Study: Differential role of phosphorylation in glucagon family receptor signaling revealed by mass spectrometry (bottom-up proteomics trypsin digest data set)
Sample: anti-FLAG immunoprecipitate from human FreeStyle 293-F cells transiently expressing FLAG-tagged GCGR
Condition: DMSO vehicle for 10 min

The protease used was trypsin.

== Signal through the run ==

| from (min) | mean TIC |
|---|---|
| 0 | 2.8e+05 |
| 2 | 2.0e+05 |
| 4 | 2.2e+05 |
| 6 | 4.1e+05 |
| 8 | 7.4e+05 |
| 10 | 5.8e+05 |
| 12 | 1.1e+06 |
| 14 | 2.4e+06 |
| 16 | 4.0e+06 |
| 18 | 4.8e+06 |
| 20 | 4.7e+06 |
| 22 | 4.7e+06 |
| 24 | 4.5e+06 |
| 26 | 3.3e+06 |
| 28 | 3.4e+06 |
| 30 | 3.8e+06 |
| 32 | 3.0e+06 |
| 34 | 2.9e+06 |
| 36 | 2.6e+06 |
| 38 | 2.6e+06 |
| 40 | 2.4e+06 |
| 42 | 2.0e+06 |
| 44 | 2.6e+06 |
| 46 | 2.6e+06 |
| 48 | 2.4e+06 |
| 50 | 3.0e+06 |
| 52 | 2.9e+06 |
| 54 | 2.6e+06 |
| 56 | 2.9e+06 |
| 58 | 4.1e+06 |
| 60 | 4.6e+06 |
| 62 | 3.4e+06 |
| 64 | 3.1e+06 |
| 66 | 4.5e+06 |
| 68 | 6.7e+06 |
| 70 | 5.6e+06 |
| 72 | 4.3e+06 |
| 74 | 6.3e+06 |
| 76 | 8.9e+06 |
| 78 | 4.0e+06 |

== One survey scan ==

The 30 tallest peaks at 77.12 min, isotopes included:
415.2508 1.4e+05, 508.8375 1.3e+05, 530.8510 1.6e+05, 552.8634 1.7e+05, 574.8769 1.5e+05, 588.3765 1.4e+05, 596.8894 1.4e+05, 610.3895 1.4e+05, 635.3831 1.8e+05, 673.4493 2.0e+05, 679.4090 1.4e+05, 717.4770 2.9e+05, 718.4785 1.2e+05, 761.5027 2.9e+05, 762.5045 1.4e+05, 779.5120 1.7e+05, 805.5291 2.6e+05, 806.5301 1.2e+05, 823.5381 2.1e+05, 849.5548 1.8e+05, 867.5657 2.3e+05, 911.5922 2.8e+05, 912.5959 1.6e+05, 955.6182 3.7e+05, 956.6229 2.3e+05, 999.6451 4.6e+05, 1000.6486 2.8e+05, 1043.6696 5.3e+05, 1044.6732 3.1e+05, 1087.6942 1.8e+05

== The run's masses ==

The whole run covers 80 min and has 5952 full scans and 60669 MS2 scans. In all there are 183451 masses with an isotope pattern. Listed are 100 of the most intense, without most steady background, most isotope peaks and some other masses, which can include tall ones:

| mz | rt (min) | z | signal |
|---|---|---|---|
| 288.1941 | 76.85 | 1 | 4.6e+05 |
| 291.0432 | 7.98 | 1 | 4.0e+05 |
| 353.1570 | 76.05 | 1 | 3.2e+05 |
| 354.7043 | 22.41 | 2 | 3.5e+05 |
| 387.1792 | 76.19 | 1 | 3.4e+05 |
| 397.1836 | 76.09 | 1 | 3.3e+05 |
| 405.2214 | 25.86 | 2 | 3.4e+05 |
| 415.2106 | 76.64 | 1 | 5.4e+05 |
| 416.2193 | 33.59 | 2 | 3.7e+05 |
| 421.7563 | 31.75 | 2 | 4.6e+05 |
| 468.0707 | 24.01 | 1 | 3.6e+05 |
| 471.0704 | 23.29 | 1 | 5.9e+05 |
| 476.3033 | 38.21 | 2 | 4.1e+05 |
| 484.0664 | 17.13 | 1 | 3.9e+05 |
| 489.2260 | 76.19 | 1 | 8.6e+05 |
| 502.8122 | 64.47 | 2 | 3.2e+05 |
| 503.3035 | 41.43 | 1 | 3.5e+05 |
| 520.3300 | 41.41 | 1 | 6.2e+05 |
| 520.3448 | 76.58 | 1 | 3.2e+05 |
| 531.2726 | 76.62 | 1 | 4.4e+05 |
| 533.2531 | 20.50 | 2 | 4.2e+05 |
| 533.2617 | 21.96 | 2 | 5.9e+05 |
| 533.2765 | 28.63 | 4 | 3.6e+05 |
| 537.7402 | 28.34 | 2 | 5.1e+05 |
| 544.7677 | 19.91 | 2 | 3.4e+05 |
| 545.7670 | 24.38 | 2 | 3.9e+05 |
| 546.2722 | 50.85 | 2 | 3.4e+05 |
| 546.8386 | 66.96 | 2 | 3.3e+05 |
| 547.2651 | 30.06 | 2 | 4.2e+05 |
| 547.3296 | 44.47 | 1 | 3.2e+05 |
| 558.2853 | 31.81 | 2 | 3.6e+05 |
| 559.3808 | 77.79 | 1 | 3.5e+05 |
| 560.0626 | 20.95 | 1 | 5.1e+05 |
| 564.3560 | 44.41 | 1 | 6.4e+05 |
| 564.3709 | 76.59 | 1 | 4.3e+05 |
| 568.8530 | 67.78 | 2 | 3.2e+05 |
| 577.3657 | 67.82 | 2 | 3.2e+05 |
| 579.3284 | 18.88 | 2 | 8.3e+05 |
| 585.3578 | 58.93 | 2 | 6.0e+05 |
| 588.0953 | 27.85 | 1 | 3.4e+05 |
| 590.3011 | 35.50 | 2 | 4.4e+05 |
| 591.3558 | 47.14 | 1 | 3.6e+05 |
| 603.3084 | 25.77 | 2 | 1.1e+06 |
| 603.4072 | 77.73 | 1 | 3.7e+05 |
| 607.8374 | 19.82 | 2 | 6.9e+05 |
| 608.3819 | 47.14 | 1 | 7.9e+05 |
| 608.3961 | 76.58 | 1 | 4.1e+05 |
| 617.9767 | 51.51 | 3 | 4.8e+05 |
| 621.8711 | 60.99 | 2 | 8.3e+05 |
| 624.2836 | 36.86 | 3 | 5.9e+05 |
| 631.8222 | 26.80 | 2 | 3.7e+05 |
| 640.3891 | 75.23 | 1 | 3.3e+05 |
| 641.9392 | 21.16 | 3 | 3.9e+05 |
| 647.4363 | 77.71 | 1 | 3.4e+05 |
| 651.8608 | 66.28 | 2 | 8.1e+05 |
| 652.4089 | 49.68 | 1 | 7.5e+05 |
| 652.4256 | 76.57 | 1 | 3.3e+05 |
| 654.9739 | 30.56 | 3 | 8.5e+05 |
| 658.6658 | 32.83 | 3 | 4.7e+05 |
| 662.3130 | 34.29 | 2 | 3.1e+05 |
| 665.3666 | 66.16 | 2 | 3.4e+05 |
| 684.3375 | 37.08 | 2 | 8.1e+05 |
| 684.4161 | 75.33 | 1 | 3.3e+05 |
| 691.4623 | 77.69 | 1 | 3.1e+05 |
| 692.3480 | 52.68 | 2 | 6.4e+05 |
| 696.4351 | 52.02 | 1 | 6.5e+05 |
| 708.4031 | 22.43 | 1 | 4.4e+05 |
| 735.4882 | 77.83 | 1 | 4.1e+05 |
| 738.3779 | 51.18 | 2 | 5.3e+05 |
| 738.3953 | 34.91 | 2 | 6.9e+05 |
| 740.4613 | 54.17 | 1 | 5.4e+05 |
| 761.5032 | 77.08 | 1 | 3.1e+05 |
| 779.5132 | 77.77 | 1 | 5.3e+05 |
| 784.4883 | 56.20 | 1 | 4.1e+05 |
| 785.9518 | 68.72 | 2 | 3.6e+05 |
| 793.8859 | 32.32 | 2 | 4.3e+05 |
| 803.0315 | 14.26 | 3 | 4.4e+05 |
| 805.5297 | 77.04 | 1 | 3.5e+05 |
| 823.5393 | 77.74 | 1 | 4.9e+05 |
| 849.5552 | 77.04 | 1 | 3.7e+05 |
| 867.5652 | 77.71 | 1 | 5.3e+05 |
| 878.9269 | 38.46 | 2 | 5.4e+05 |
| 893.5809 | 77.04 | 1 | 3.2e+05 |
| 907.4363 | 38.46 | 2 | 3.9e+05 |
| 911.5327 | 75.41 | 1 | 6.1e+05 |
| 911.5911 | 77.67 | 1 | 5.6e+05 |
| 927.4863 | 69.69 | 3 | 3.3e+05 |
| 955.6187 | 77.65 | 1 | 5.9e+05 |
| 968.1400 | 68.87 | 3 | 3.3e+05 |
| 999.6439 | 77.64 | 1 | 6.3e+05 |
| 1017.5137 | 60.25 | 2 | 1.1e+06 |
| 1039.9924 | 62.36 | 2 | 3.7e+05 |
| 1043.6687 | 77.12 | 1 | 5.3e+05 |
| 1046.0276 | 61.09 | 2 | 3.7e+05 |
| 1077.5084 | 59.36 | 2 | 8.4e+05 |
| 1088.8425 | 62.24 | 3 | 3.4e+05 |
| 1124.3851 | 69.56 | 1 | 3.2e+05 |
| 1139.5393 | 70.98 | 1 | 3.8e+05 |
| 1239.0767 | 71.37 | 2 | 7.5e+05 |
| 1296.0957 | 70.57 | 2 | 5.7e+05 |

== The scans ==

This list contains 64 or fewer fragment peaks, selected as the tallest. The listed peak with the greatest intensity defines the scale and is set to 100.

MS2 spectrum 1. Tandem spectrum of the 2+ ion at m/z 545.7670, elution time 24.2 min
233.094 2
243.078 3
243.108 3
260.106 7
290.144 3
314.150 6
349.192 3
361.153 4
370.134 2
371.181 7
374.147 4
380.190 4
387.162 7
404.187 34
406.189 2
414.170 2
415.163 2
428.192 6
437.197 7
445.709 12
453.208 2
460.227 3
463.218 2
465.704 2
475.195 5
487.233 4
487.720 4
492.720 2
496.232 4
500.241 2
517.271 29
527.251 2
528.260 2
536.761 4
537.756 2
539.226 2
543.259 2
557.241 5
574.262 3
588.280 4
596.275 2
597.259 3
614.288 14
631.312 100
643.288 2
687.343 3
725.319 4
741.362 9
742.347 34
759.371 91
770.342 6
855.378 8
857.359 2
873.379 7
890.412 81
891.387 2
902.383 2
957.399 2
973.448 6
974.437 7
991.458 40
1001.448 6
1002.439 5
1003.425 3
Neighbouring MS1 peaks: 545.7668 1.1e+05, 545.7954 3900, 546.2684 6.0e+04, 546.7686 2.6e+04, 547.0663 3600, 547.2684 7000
Interpreted peaks:
* 233.094 = int TM
* 243.108 = int QN
* 260.106 = int MQ
* 290.144 = y2
* 314.150 = b3-H2O
* 361.153 = int TMQ
* 371.181 = y6-H2O(2+)
* 374.147 = int MQN
* 380.190 = y6(2+)
* 387.162 = y3-NH3
* 404.187 = y3
* 437.197 = y7-NH3(2+)
* 445.709 = y7(2+)
* 475.195 = int TMQN
* 487.233 = int MQNL
* 487.720 = y8-NH3(2+)
* 496.232 = y8(2+)
* 500.241 = y4-NH3
* 517.271 = y4
* 536.761 = precursor-H2O(2+)
* 557.241 = b5-NH3
* 574.262 = b5
* 614.288 = y5-NH3
* 631.312 = y5
* 687.343 = b6
* 741.362 = y6-H2O
* 742.347 = y6-NH3
* 759.371 = y6
* 873.379 = y7-NH3
* 890.412 = y7
* 973.448 = y8-H2O
* 974.437 = y8-NH3
* 991.458 = y8
Candidates:
1) VTMQNLNDR - 0.99

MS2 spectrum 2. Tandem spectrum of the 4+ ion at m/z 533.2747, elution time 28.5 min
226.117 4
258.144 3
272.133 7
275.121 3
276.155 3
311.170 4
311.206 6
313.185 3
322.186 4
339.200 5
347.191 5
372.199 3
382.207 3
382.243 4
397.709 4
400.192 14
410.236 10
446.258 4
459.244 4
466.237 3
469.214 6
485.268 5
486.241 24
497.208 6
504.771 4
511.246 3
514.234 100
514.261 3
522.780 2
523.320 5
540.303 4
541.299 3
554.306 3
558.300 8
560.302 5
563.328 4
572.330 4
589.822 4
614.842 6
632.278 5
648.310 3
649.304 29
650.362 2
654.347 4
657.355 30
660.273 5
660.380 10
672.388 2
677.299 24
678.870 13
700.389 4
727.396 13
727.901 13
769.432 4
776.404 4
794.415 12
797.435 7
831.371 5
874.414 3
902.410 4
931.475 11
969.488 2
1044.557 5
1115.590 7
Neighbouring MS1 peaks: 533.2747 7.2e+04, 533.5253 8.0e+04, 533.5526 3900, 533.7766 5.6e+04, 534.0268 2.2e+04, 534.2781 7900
Interpreted peaks:
* 226.117 = int PGA
* 258.144 = y2-H2O
* 272.133 = b2
* 276.155 = y2
* 311.170 = int PNV
* 313.185 = int GAIA
* 322.186 = int AIH
* 339.200 = int PGAI
* 347.191 = y3
* 372.199 = a3
* 382.207 = int PNVA
* 397.709 = y7(2+)
* 400.192 = b3
* 410.236 = y11(3+)
* 446.258 = y4
* 459.244 = int AIHH
* 466.237 = y8(2+)
* 485.268 = y14(3+)
* 486.241 = a4
* 497.208 = b4-NH3
* 511.246 = int PNVAE
* 514.234 = b4
* 514.261 = y9-NH3(2+)
* 522.780 = y9(2+)
* 523.320 = int PGAIAI
* 558.300 = y10(2+)
* 560.302 = y5
* 614.842 = y11(2+)
* 649.304 = a5
* 650.362 = y12(2+)
* 657.355 = y6
* 660.273 = b5-NH3
* 677.299 = b5
* 678.870 = y13(2+)
* 727.396 = y14(2+)
* 727.901 = y14(2+)+i
* 776.404 = y7-H2O
* 794.415 = y7
* 831.371 = b7
* 874.414 = a8
* 902.410 = b8
* 931.475 = y8
* 1044.557 = y9
* 1115.590 = y10
Candidates:
1) RDQNYPGAIAIHHPNVAEK - 0.99

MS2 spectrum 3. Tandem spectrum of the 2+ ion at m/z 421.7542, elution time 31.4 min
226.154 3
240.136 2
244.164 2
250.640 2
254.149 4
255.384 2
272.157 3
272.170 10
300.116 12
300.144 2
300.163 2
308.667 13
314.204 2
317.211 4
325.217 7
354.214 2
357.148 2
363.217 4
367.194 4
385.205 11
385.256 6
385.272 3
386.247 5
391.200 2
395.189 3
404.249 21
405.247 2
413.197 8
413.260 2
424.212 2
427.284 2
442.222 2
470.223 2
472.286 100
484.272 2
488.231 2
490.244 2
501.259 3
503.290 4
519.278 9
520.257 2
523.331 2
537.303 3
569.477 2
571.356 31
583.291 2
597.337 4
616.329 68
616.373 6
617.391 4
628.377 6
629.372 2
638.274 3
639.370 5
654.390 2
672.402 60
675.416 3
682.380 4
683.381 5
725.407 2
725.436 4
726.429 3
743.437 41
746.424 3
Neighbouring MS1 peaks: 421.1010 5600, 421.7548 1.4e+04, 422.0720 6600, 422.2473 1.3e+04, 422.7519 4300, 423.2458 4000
Interpreted peaks:
* 244.164 = a3
* 254.149 = b3-H2O
* 272.157 = b3
* 272.170 = y2
* 363.217 = y7-H2O(2+)
* 385.256 = y3
* 472.286 = y4
* 654.390 = y6-H2O
* 672.402 = y6
* 725.436 = y7-H2O
* 743.437 = y7
Candidates:
1) VATVSLPR - 0.99

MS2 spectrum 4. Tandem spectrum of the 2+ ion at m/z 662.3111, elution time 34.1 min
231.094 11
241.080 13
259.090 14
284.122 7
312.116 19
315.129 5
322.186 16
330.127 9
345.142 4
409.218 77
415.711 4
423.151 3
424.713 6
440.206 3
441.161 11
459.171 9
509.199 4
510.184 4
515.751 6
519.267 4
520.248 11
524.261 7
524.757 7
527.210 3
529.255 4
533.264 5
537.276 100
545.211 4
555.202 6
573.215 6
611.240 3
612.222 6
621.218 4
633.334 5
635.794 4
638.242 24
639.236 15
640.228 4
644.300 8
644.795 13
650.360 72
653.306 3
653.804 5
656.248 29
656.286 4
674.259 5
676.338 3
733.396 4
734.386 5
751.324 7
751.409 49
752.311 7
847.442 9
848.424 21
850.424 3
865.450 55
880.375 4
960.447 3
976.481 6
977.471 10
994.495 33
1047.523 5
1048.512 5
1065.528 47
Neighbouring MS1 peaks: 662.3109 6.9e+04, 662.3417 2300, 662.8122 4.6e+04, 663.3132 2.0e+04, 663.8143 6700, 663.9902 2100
Interpreted peaks:
* 231.094 = a2
* 241.080 = b2-H2O
* 259.090 = b2
* 312.116 = b3-H2O
* 315.129 = int AEN
* 322.186 = y2
* 330.127 = b3
* 345.142 = int ENT
* 409.218 = y3
* 424.713 = y7-NH3(2+)
* 441.161 = b4-H2O
* 459.171 = b4
* 519.267 = y4-H2O
* 520.248 = y4-NH3
* 524.261 = y9-H2O(2+)
* 524.757 = y9-NH3(2+)
* 533.264 = y9(2+)
* 537.276 = y4
* 555.202 = b5-H2O
* 573.215 = b5
* 633.334 = y5-NH3
* 650.360 = y5
* 653.306 = precursor-H2O(2+)
* 653.804 = precursor-H2O(2+)+i
* 656.248 = b6-H2O
* 674.259 = b6
* 733.396 = y6-H2O
* 734.386 = y6-NH3
* 751.409 = y6
* 847.442 = y7-H2O
* 848.424 = y7-NH3
* 865.450 = y7
* 976.481 = y8-H2O
* 977.471 = y8-NH3
* 994.495 = y8
* 1047.523 = y9-H2O
* 1048.512 = y9-NH3
* 1065.528 = y9
Candidates:
1) EEAENTLQSFR - 0.99

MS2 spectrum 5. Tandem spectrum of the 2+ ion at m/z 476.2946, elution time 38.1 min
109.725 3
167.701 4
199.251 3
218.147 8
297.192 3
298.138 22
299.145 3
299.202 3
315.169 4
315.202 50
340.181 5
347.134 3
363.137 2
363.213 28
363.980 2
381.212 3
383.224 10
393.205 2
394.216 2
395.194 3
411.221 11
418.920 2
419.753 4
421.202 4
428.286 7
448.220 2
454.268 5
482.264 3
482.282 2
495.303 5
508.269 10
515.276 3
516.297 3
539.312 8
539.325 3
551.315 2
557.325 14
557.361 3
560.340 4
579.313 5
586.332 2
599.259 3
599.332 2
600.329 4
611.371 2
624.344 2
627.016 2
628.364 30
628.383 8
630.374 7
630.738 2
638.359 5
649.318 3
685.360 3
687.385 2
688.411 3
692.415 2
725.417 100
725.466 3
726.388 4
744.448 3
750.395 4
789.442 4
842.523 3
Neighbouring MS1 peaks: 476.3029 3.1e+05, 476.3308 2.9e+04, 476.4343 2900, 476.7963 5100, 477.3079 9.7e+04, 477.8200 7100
Interpreted peaks:
* 218.147 = y2
* 297.192 = y3-H2O
* 298.138 = int PAE
* 315.202 = y3
* 363.213 = y7(2+)
* 411.221 = int LPAE
* 419.753 = y8(2+)
* 428.286 = y4
* 539.325 = y5-H2O
* 557.325 = y5
* 579.313 = int PAELPA
* 628.364 = y6
* 725.417 = y7
Candidates:
1) LLPAELPAK - 0.99

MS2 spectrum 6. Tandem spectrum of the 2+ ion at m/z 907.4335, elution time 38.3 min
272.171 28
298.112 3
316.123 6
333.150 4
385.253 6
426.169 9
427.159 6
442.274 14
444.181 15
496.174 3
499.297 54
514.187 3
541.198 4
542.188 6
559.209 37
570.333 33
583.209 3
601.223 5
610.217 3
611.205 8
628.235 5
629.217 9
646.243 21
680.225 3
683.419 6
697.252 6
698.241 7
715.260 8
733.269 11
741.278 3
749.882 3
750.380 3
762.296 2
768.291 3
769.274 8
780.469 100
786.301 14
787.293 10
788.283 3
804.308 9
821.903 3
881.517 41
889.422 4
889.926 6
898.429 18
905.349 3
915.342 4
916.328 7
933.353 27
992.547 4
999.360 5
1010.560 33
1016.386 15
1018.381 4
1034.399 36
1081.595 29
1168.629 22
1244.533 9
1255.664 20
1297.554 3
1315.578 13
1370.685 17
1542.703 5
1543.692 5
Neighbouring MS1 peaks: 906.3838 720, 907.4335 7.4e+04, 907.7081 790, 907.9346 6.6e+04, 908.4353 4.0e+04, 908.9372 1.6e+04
Interpreted peaks:
* 272.171 = y2
* 298.112 = b4-H2O
* 316.123 = b4
* 385.253 = y3
* 426.169 = b5-H2O
* 427.159 = b5-NH3
* 442.274 = y4
* 444.181 = b5
* 499.297 = y5
* 541.198 = b6-H2O
* 542.188 = b6-NH3
* 559.209 = b6
* 570.333 = y6
* 628.235 = b7-H2O
* 629.217 = b7-NH3
* 646.243 = b7
* 683.419 = y7
* 715.260 = b8-H2O
* 733.269 = b8
* 749.882 = y15(2+)
* 750.380 = y15(2+)+i
* 780.469 = y8
* 786.301 = b9-H2O
* 804.308 = b9
* 821.903 = y17(2+)
* 881.517 = y9
* 898.429 = precursor-H2O(2+)
* 915.342 = b10-H2O
* 916.328 = b10-NH3
* 933.353 = b10
* 992.547 = y10-H2O
* 1010.560 = y10
* 1016.386 = b11-H2O
* 1034.399 = b11
* 1081.595 = y11
* 1168.629 = y12
* 1244.533 = b13
* 1255.664 = y13
* 1297.554 = b14-H2O
* 1315.578 = b14
* 1370.685 = y14
* 1542.703 = b17
Candidates:
1) (+57.02)-GGGSQDSSAETPLAGGLPR - 0.60

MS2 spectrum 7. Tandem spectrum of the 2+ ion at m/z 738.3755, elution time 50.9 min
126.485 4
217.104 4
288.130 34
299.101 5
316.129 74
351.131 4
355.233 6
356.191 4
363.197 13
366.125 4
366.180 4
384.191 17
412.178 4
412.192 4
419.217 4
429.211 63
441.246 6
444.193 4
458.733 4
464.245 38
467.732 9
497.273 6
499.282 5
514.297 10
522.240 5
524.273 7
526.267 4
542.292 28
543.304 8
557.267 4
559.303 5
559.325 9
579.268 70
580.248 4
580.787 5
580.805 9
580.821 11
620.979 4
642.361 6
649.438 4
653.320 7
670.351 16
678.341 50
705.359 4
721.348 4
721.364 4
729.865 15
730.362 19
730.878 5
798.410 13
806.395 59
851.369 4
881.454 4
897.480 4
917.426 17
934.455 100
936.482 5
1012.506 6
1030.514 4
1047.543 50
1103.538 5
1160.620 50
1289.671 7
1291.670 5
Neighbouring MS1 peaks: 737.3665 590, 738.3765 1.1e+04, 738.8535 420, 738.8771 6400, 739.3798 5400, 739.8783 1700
Interpreted peaks:
* 288.130 = a2
* 316.129 = b2
* 355.233 = int LLQ
* 356.191 = int QQV
* 363.197 = y3
* 429.211 = b3
* 464.245 = y4
* 467.732 = y8(2+)
* 514.297 = a4
* 524.273 = y9(2+)
* 542.292 = b4
* 579.268 = y5
* 580.821 = y10(2+)
* 642.361 = a5
* 653.320 = b5-NH3
* 670.351 = b5
* 678.341 = y6
* 729.865 = precursor-NH3(2+)
* 730.362 = precursor-NH3(2+)+i
* 798.410 = b6
* 806.395 = y7
* 897.480 = b7
* 917.426 = y8-NH3
* 934.455 = y8
* 1012.506 = b8
* 1030.514 = y9-NH3
* 1047.543 = y9
* 1160.620 = y10
* 1289.671 = y11
Candidates:
1) WELLQQVDTSTR - 0.99

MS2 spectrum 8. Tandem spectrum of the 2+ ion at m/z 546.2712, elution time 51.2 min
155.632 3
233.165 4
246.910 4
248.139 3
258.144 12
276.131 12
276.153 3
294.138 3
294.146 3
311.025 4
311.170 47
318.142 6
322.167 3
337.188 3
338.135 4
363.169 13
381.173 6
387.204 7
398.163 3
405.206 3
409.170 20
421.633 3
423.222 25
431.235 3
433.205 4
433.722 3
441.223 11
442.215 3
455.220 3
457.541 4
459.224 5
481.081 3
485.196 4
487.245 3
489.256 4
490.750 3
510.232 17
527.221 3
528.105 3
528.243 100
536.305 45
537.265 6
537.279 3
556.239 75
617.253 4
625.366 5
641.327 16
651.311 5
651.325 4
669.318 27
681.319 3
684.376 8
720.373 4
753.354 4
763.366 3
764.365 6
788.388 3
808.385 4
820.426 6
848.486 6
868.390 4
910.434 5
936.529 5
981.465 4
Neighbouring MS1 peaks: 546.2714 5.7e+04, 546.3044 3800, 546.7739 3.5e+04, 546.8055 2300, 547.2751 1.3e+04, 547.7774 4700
Interpreted peaks:
* 258.144 = y2-H2O
* 276.153 = y2
* 405.206 = y3-H2O
* 423.222 = y3
* 528.243 = a5
* 536.305 = y4
* 537.265 = precursor-H2O(2+)
* 556.239 = b5
* 641.327 = a6
* 651.311 = b6-H2O
* 669.318 = b6
Candidates:
1) SPEQNLFEK - 0.75

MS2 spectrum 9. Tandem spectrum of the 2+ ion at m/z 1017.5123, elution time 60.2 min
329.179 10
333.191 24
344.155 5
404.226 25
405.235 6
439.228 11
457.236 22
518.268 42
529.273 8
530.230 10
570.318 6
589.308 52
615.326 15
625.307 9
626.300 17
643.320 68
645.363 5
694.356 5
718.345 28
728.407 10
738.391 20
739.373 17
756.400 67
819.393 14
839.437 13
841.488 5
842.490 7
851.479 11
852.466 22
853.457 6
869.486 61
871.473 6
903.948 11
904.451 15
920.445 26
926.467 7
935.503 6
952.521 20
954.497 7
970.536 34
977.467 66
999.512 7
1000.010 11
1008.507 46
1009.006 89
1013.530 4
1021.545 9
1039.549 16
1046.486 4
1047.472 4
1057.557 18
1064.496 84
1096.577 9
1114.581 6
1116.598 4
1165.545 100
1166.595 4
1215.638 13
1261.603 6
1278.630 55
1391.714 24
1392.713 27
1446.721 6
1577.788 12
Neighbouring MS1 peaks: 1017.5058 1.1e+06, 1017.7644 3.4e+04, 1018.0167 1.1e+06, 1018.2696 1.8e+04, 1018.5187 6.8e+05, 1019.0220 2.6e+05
Interpreted peaks:
* 329.179 = b3
* 333.191 = y2
* 344.155 = int NTQ
* 404.226 = y3
* 439.228 = b4-H2O
* 457.236 = b4
* 518.268 = y4
* 529.273 = int TQWL
* 530.230 = int NTQW
* 589.308 = y5
* 615.326 = a5
* 625.307 = b5-H2O
* 626.300 = b5-NH3
* 643.320 = b5
* 718.345 = y6
* 728.407 = a6
* 738.391 = b6-H2O
* 739.373 = b6-NH3
* 756.400 = b6
* 819.393 = y7
* 841.488 = a7
* 851.479 = b7-H2O
* 852.466 = b7-NH3
* 869.486 = b7
* 903.948 = y16(2+)
* 904.451 = y16(2+)+i
* 920.445 = y8
* 952.521 = b8-H2O
* 970.536 = b8
* 977.467 = y9
* 1008.507 = precursor-H2O(2+)
* 1009.006 = precursor-NH3(2+)
* 1039.549 = b9-H2O
* 1046.486 = y10-H2O
* 1047.472 = y10-NH3
* 1057.557 = b9
* 1064.496 = y10
* 1096.577 = b10-H2O
* 1114.581 = b10
* 1165.545 = y11
* 1215.638 = b11
* 1261.603 = y12-NH3
* 1278.630 = y12
* 1391.714 = y13
* 1392.713 = y13+i
* 1577.788 = y14
Candidates:
1) INTQWLLTSGTTEANAWK - 0.99

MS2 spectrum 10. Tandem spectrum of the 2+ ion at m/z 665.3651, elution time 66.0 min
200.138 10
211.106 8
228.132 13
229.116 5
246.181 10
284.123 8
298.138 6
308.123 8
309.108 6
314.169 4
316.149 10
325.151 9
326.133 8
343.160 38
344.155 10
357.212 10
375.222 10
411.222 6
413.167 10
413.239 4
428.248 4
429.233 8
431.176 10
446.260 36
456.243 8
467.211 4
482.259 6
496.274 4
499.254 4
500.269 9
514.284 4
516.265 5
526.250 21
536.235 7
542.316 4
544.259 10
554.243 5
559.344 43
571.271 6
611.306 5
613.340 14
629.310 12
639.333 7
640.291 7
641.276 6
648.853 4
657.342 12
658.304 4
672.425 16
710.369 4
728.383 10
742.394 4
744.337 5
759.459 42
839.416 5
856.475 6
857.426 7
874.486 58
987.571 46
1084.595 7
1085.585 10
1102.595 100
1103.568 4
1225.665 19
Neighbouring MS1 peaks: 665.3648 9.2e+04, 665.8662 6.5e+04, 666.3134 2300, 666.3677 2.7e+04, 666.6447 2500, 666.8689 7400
Interpreted peaks:
* 200.138 = a2
* 211.106 = b2-NH3
* 228.132 = b2
* 229.116 = int LD
* 246.181 = y2
* 298.138 = int LDS-H2O
* 314.169 = int IAE
* 316.149 = int LDS
* 325.151 = b3-H2O
* 326.133 = b3-NH3
* 343.160 = b3
* 357.212 = y3-H2O
* 375.222 = y3
* 413.239 = int IAEV
* 428.248 = y4-H2O
* 429.233 = y4-NH3
* 431.176 = int DLDS
* 446.260 = y4
* 456.243 = b4
* 542.316 = y5-NH3
* 554.243 = b5-NH3
* 559.344 = y5
* 571.271 = b5
* 640.291 = b6-H2O
* 641.276 = b6-NH3
* 658.304 = b6
* 672.425 = y6
* 759.459 = y7
* 856.475 = y8-H2O
* 874.486 = y8
* 987.571 = y9
* 1084.595 = y10-H2O
* 1102.595 = y10
Candidates:
1) NLDLDSIIAEVK - 0.99

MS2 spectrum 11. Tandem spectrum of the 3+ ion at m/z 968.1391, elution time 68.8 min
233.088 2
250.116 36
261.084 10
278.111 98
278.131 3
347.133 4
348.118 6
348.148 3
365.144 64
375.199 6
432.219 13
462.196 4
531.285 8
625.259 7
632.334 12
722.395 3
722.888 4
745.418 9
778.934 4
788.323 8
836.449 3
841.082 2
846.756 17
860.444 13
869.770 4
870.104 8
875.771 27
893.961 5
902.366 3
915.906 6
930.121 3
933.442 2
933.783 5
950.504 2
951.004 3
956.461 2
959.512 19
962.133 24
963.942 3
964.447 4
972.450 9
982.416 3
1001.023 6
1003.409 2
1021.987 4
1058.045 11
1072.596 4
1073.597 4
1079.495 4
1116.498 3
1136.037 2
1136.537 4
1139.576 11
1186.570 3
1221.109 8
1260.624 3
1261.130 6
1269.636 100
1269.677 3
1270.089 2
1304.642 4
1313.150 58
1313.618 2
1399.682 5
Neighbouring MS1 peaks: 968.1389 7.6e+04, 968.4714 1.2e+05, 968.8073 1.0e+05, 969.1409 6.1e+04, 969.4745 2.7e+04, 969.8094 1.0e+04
Interpreted peaks:
* 250.116 = a2
* 261.084 = b2-NH3
* 278.111 = b2
* 347.133 = b3-H2O
* 348.118 = b3-NH3
* 365.144 = b3
* 375.199 = y3
* 432.219 = y4
* 462.196 = b4
* 531.285 = y5
* 625.259 = b5
* 632.334 = y6
* 722.395 = y13(2+)
* 745.418 = y7
* 778.934 = y14(2+)
* 788.323 = b6
* 836.449 = y15(2+)
* 846.756 = y22(3+)
* 860.444 = y8
* 875.771 = y23(3+)
* 893.961 = y16(2+)
* 902.366 = b7
* 915.906 = b15(2+)
* 930.121 = y24(3+)
* 950.504 = y17(2+)
* 951.004 = y17(2+)+i
* 959.512 = y9
* 962.133 = precursor-H2O(3+)
* 963.942 = b16-NH3(2+)
* 964.447 = b16-NH3(2+)+i
* 972.450 = b16(2+)
* 1001.023 = y18(2+)
* 1003.409 = b8
* 1021.987 = b17(2+)
* 1058.045 = y19(2+)
* 1072.596 = y10
* 1073.597 = y10+i
* 1079.495 = b18(2+)
* 1116.498 = b9
* 1136.037 = b19(2+)
* 1136.537 = b19(2+)+i
* 1139.576 = y20(2+)
* 1186.570 = b20(2+)
* 1221.109 = y21(2+)
* 1260.624 = y22-H2O(2+)
* 1261.130 = y22-NH3(2+)
* 1269.636 = y22(2+)
* 1304.642 = y23-NH3(2+)
* 1313.150 = y23(2+)
Candidates:
1) NYSPYYNTIDDLKDQIVDLTVGNNK - 0.99

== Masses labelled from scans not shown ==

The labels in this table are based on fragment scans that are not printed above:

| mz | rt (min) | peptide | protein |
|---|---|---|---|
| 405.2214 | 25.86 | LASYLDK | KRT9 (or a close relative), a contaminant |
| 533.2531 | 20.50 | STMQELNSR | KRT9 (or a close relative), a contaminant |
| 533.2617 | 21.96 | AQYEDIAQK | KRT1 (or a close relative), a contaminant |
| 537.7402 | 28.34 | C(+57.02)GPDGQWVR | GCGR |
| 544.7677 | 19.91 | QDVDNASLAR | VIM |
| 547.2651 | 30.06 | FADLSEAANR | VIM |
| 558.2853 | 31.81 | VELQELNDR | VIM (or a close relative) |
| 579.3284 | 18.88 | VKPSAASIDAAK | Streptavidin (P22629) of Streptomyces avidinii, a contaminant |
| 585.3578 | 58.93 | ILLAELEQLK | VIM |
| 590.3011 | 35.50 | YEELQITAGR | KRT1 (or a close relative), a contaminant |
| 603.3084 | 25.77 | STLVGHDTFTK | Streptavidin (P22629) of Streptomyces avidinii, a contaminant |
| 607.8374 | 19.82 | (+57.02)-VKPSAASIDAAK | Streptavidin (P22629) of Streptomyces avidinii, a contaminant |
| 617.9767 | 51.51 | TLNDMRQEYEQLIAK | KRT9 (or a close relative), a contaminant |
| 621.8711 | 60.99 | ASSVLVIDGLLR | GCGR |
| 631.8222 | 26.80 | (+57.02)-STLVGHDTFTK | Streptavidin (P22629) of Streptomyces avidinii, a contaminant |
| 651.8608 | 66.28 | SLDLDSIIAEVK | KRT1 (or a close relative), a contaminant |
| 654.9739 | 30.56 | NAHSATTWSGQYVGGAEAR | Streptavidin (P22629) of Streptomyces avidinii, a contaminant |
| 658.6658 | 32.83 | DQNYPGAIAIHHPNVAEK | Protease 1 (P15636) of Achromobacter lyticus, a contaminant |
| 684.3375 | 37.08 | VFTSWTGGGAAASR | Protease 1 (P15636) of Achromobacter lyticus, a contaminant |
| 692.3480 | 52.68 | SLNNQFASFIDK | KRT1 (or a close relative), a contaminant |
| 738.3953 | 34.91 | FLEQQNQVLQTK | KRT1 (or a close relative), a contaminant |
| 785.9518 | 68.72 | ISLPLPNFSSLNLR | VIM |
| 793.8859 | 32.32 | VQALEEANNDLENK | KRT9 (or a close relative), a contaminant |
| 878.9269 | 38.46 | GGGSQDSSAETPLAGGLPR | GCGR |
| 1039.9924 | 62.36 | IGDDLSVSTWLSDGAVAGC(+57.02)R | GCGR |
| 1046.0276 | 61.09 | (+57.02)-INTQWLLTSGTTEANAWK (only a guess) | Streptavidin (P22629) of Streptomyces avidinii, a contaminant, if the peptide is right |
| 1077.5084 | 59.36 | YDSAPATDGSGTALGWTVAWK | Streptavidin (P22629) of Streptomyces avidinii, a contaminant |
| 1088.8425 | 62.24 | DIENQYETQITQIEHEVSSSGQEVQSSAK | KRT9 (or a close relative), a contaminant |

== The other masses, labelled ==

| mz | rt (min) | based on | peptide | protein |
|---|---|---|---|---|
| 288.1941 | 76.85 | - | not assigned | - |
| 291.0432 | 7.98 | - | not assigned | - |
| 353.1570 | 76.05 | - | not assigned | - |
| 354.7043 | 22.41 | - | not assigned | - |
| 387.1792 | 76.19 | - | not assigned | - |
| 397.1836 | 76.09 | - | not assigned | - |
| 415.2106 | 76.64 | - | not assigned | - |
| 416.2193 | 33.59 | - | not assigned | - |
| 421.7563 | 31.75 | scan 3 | VATVSLPR | Trypsin (P00761) of Sus scrofa, a contaminant |
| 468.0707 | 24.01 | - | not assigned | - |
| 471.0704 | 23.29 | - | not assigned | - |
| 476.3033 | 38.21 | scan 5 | LLPAELPAK | PRKDC |
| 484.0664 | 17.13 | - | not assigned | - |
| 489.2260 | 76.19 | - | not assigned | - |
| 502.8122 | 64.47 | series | likely an ethoxylated polymer, in a series 44.026 Da apart in neutral mass | - |
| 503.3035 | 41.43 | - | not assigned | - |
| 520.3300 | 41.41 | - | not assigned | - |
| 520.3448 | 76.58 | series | likely an ethoxylated polymer, in a series 44.026 Da apart in neutral mass | - |
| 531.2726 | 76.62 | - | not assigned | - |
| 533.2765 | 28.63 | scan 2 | RDQNYPGAIAIHHPNVAEK | Protease 1 (P15636) of Achromobacter lyticus, a contaminant |
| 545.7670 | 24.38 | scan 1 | VTMQNLNDR | KRT10 (or a close relative), a contaminant |
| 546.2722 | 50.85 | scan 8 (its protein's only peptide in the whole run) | SPEQNLFEK (uncertain) | PANX2, if the peptide is right (rests on one peptide) |
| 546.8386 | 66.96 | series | likely an ethoxylated polymer, in a series 44.026 Da apart in neutral mass | - |
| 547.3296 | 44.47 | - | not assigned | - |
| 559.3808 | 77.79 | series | likely an ethoxylated polymer, in a series 44.026 Da apart in neutral mass | - |
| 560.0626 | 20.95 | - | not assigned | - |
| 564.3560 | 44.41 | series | likely an ethoxylated polymer, in a series 44.026 Da apart in neutral mass | - |
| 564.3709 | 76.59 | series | likely an ethoxylated polymer, in a series 44.026 Da apart in neutral mass | - |
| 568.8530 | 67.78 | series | likely an ethoxylated polymer, in a series 44.026 Da apart in neutral mass | - |
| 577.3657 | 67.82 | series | likely an ethoxylated polymer, in a series 44.026 Da apart in neutral mass | - |
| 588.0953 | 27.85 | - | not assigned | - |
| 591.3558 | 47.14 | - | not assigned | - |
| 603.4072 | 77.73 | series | likely an ethoxylated polymer, in a series 44.026 Da apart in neutral mass | - |
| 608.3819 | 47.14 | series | likely an ethoxylated polymer, in a series 44.026 Da apart in neutral mass | - |
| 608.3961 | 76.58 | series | likely an ethoxylated polymer, in a series 44.026 Da apart in neutral mass | - |
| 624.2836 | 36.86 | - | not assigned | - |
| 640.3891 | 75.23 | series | likely an ethoxylated polymer, in a series 44.026 Da apart in neutral mass | - |
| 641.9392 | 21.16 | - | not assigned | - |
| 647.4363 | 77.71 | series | likely an ethoxylated polymer, in a series 44.026 Da apart in neutral mass | - |
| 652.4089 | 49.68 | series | likely an ethoxylated polymer, in a series 44.026 Da apart in neutral mass | - |
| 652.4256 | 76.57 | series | likely an ethoxylated polymer, in a series 44.026 Da apart in neutral mass | - |
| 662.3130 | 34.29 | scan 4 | EEAENTLQSFR | VIM |
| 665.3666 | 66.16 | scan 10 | NLDLDSIIAEVK | KRT2 (or a close relative), a contaminant |
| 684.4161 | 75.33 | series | likely an ethoxylated polymer, in a series 44.026 Da apart in neutral mass | - |
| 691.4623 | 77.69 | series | likely an ethoxylated polymer, in a series 44.026 Da apart in neutral mass | - |
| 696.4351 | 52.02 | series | likely an ethoxylated polymer, in a series 44.026 Da apart in neutral mass | - |
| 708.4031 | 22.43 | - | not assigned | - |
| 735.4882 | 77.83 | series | likely an ethoxylated polymer, in a series 44.026 Da apart in neutral mass | - |
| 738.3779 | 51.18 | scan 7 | WELLQQVDTSTR | KRT1 (or a close relative), a contaminant |
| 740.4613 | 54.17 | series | likely an ethoxylated polymer, in a series 44.026 Da apart in neutral mass | - |
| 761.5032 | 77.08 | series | likely an ethoxylated polymer, in a series 44.026 Da apart in neutral mass | - |
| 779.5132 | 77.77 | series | likely an ethoxylated polymer, in a series 44.026 Da apart in neutral mass | - |
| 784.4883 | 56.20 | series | likely an ethoxylated polymer, in a series 44.026 Da apart in neutral mass | - |
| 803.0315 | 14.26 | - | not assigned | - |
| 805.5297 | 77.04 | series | likely an ethoxylated polymer, in a series 44.026 Da apart in neutral mass | - |
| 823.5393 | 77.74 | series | likely an ethoxylated polymer, in a series 44.026 Da apart in neutral mass | - |
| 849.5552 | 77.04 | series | likely an ethoxylated polymer, in a series 44.026 Da apart in neutral mass | - |
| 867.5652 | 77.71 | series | likely an ethoxylated polymer, in a series 44.026 Da apart in neutral mass | - |
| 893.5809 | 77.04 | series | likely an ethoxylated polymer, in a series 44.026 Da apart in neutral mass | - |
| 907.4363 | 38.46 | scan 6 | (+57.02)-GGGSQDSSAETPLAGGLPR (uncertain) | GCGR, if the peptide is right |
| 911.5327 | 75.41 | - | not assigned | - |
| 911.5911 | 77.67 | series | likely an ethoxylated polymer, in a series 44.026 Da apart in neutral mass | - |
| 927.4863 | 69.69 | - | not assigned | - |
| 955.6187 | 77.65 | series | likely an ethoxylated polymer, in a series 44.026 Da apart in neutral mass | - |
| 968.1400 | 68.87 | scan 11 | NYSPYYNTIDDLKDQIVDLTVGNNK | KRT9 (or a close relative), a contaminant |
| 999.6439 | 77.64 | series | likely an ethoxylated polymer, in a series 44.026 Da apart in neutral mass | - |
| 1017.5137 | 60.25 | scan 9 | INTQWLLTSGTTEANAWK | Streptavidin (P22629) of Streptomyces avidinii, a contaminant |
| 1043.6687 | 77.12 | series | likely an ethoxylated polymer, in a series 44.026 Da apart in neutral mass | - |
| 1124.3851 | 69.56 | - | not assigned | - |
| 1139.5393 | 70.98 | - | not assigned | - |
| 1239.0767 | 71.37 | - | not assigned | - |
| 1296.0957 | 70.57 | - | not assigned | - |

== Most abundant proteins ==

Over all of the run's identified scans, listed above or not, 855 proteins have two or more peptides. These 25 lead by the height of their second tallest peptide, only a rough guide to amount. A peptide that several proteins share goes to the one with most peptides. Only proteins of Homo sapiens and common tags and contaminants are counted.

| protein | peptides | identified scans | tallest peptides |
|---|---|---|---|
| Streptavidin (P22629, Streptomyces avidinii), a common contaminant | 38 | 563 | 1.1e+06 1.1e+06 8.5e+05 |
| Keratin, type II cytoskeletal 1 (KRT1, P04264), a common contaminant | 74 | 343 | 8.1e+05 6.9e+05 6.4e+05 |
| Glucagon receptor (GCGR, P47871) | 50 | 477 | 8.3e+05 5.4e+05 5.1e+05 |
| Protease 1 (P15636, Achromobacter lyticus), a common contaminant | 35 | 285 | 8.1e+05 4.7e+05 4.4e+05 |
| Keratin, type I cytoskeletal 9 (KRT9, P35527), a common contaminant | 55 | 311 | 4.8e+05 4.3e+05 4.2e+05 |
| Vimentin (VIM, P08670) | 59 | 469 | 6.0e+05 4.2e+05 3.6e+05 |
| Tubulin alpha-1A chain (TUBA1A, Q71U36) (or a close relative) | 41 | 286 | 2.9e+05 2.9e+05 2.4e+05 |
| Keratin, type I cytoskeletal 10 (KRT10, P13645), a common contaminant | 52 | 256 | 3.9e+05 2.4e+05 2.0e+05 |
| Keratin, type II cytoskeletal 2 epidermal (KRT2, P35908), a common contaminant | 54 | 254 | 3.4e+05 2.2e+05 2.1e+05 |
| Tubulin beta-4B chain (TUBB4B, P68371) | 42 | 281 | 1.8e+05 1.6e+05 1.5e+05 |
| Heat shock 70 kDa protein 1A (HSPA1A, P0DMV8) | 52 | 322 | 1.9e+05 1.5e+05 1.4e+05 |
| Small ribosomal subunit protein uS13 (RPS18, P62269) | 11 | 67 | 1.5e+05 1.4e+05 9.5e+04 |
| Small ribosomal subunit protein eS19 (RPS19, P39019) | 11 | 61 | 1.3e+05 1.3e+05 1.3e+05 |
| Keratin, type II cytoskeletal 73 (KRT73, Q86Y46) (or a close relative), a common contaminant | 2 | 6 | 5.4e+05 9.9e+04 |
| Tubulin alpha-1B chain (TUBA1B, P68363) (or a close relative) | 2 | 23 | 2.5e+05 9.8e+04 |
| Lipoamide acyltransferase component of branched-chain alpha-keto acid dehydrogenase complex, mitochondrial (DBT, P11182) | 26 | 172 | 1.1e+05 9.5e+04 8.3e+04 |
| Actin, cytoplasmic 2 (ACTG1, P63261) | 25 | 116 | 1.2e+05 8.6e+04 6.6e+04 |
| Ubiquitin-ribosomal protein eS31 fusion protein (RPS27A, P62979) | 9 | 31 | 1.1e+05 8.5e+04 7.9e+04 |
| Dihydrolipoyllysine-residue acetyltransferase component of pyruvate dehydrogenase complex, mitochondrial (DLAT, P10515) | 24 | 147 | 8.9e+04 7.8e+04 7.3e+04 |
| Elongation factor 1-alpha 1 (EEF1A1, P68104) (or a close relative) | 22 | 84 | 7.8e+04 7.8e+04 6.6e+04 |
| Tubulin beta chain (TUBB, P07437) | 5 | 62 | 8.6e+04 7.7e+04 5.2e+04 |
| Small ribosomal subunit protein eS10 (RPS10, P46783) | 17 | 112 | 2.4e+05 7.5e+04 4.1e+04 |
| ATP synthase F(1) complex subunit alpha, mitochondrial (ATP5F1A, P25705) | 34 | 130 | 4.9e+05 7.3e+04 6.8e+04 |
| ADP/ATP translocase 1 (SLC25A4, P12235) | 21 | 68 | 7.6e+04 7.1e+04 5.3e+04 |
| Methylcrotonoyl-CoA carboxylase beta chain, mitochondrial (MCCC2, Q9HCC0) | 43 | 239 | 8.2e+04 7.0e+04 6.6e+04 |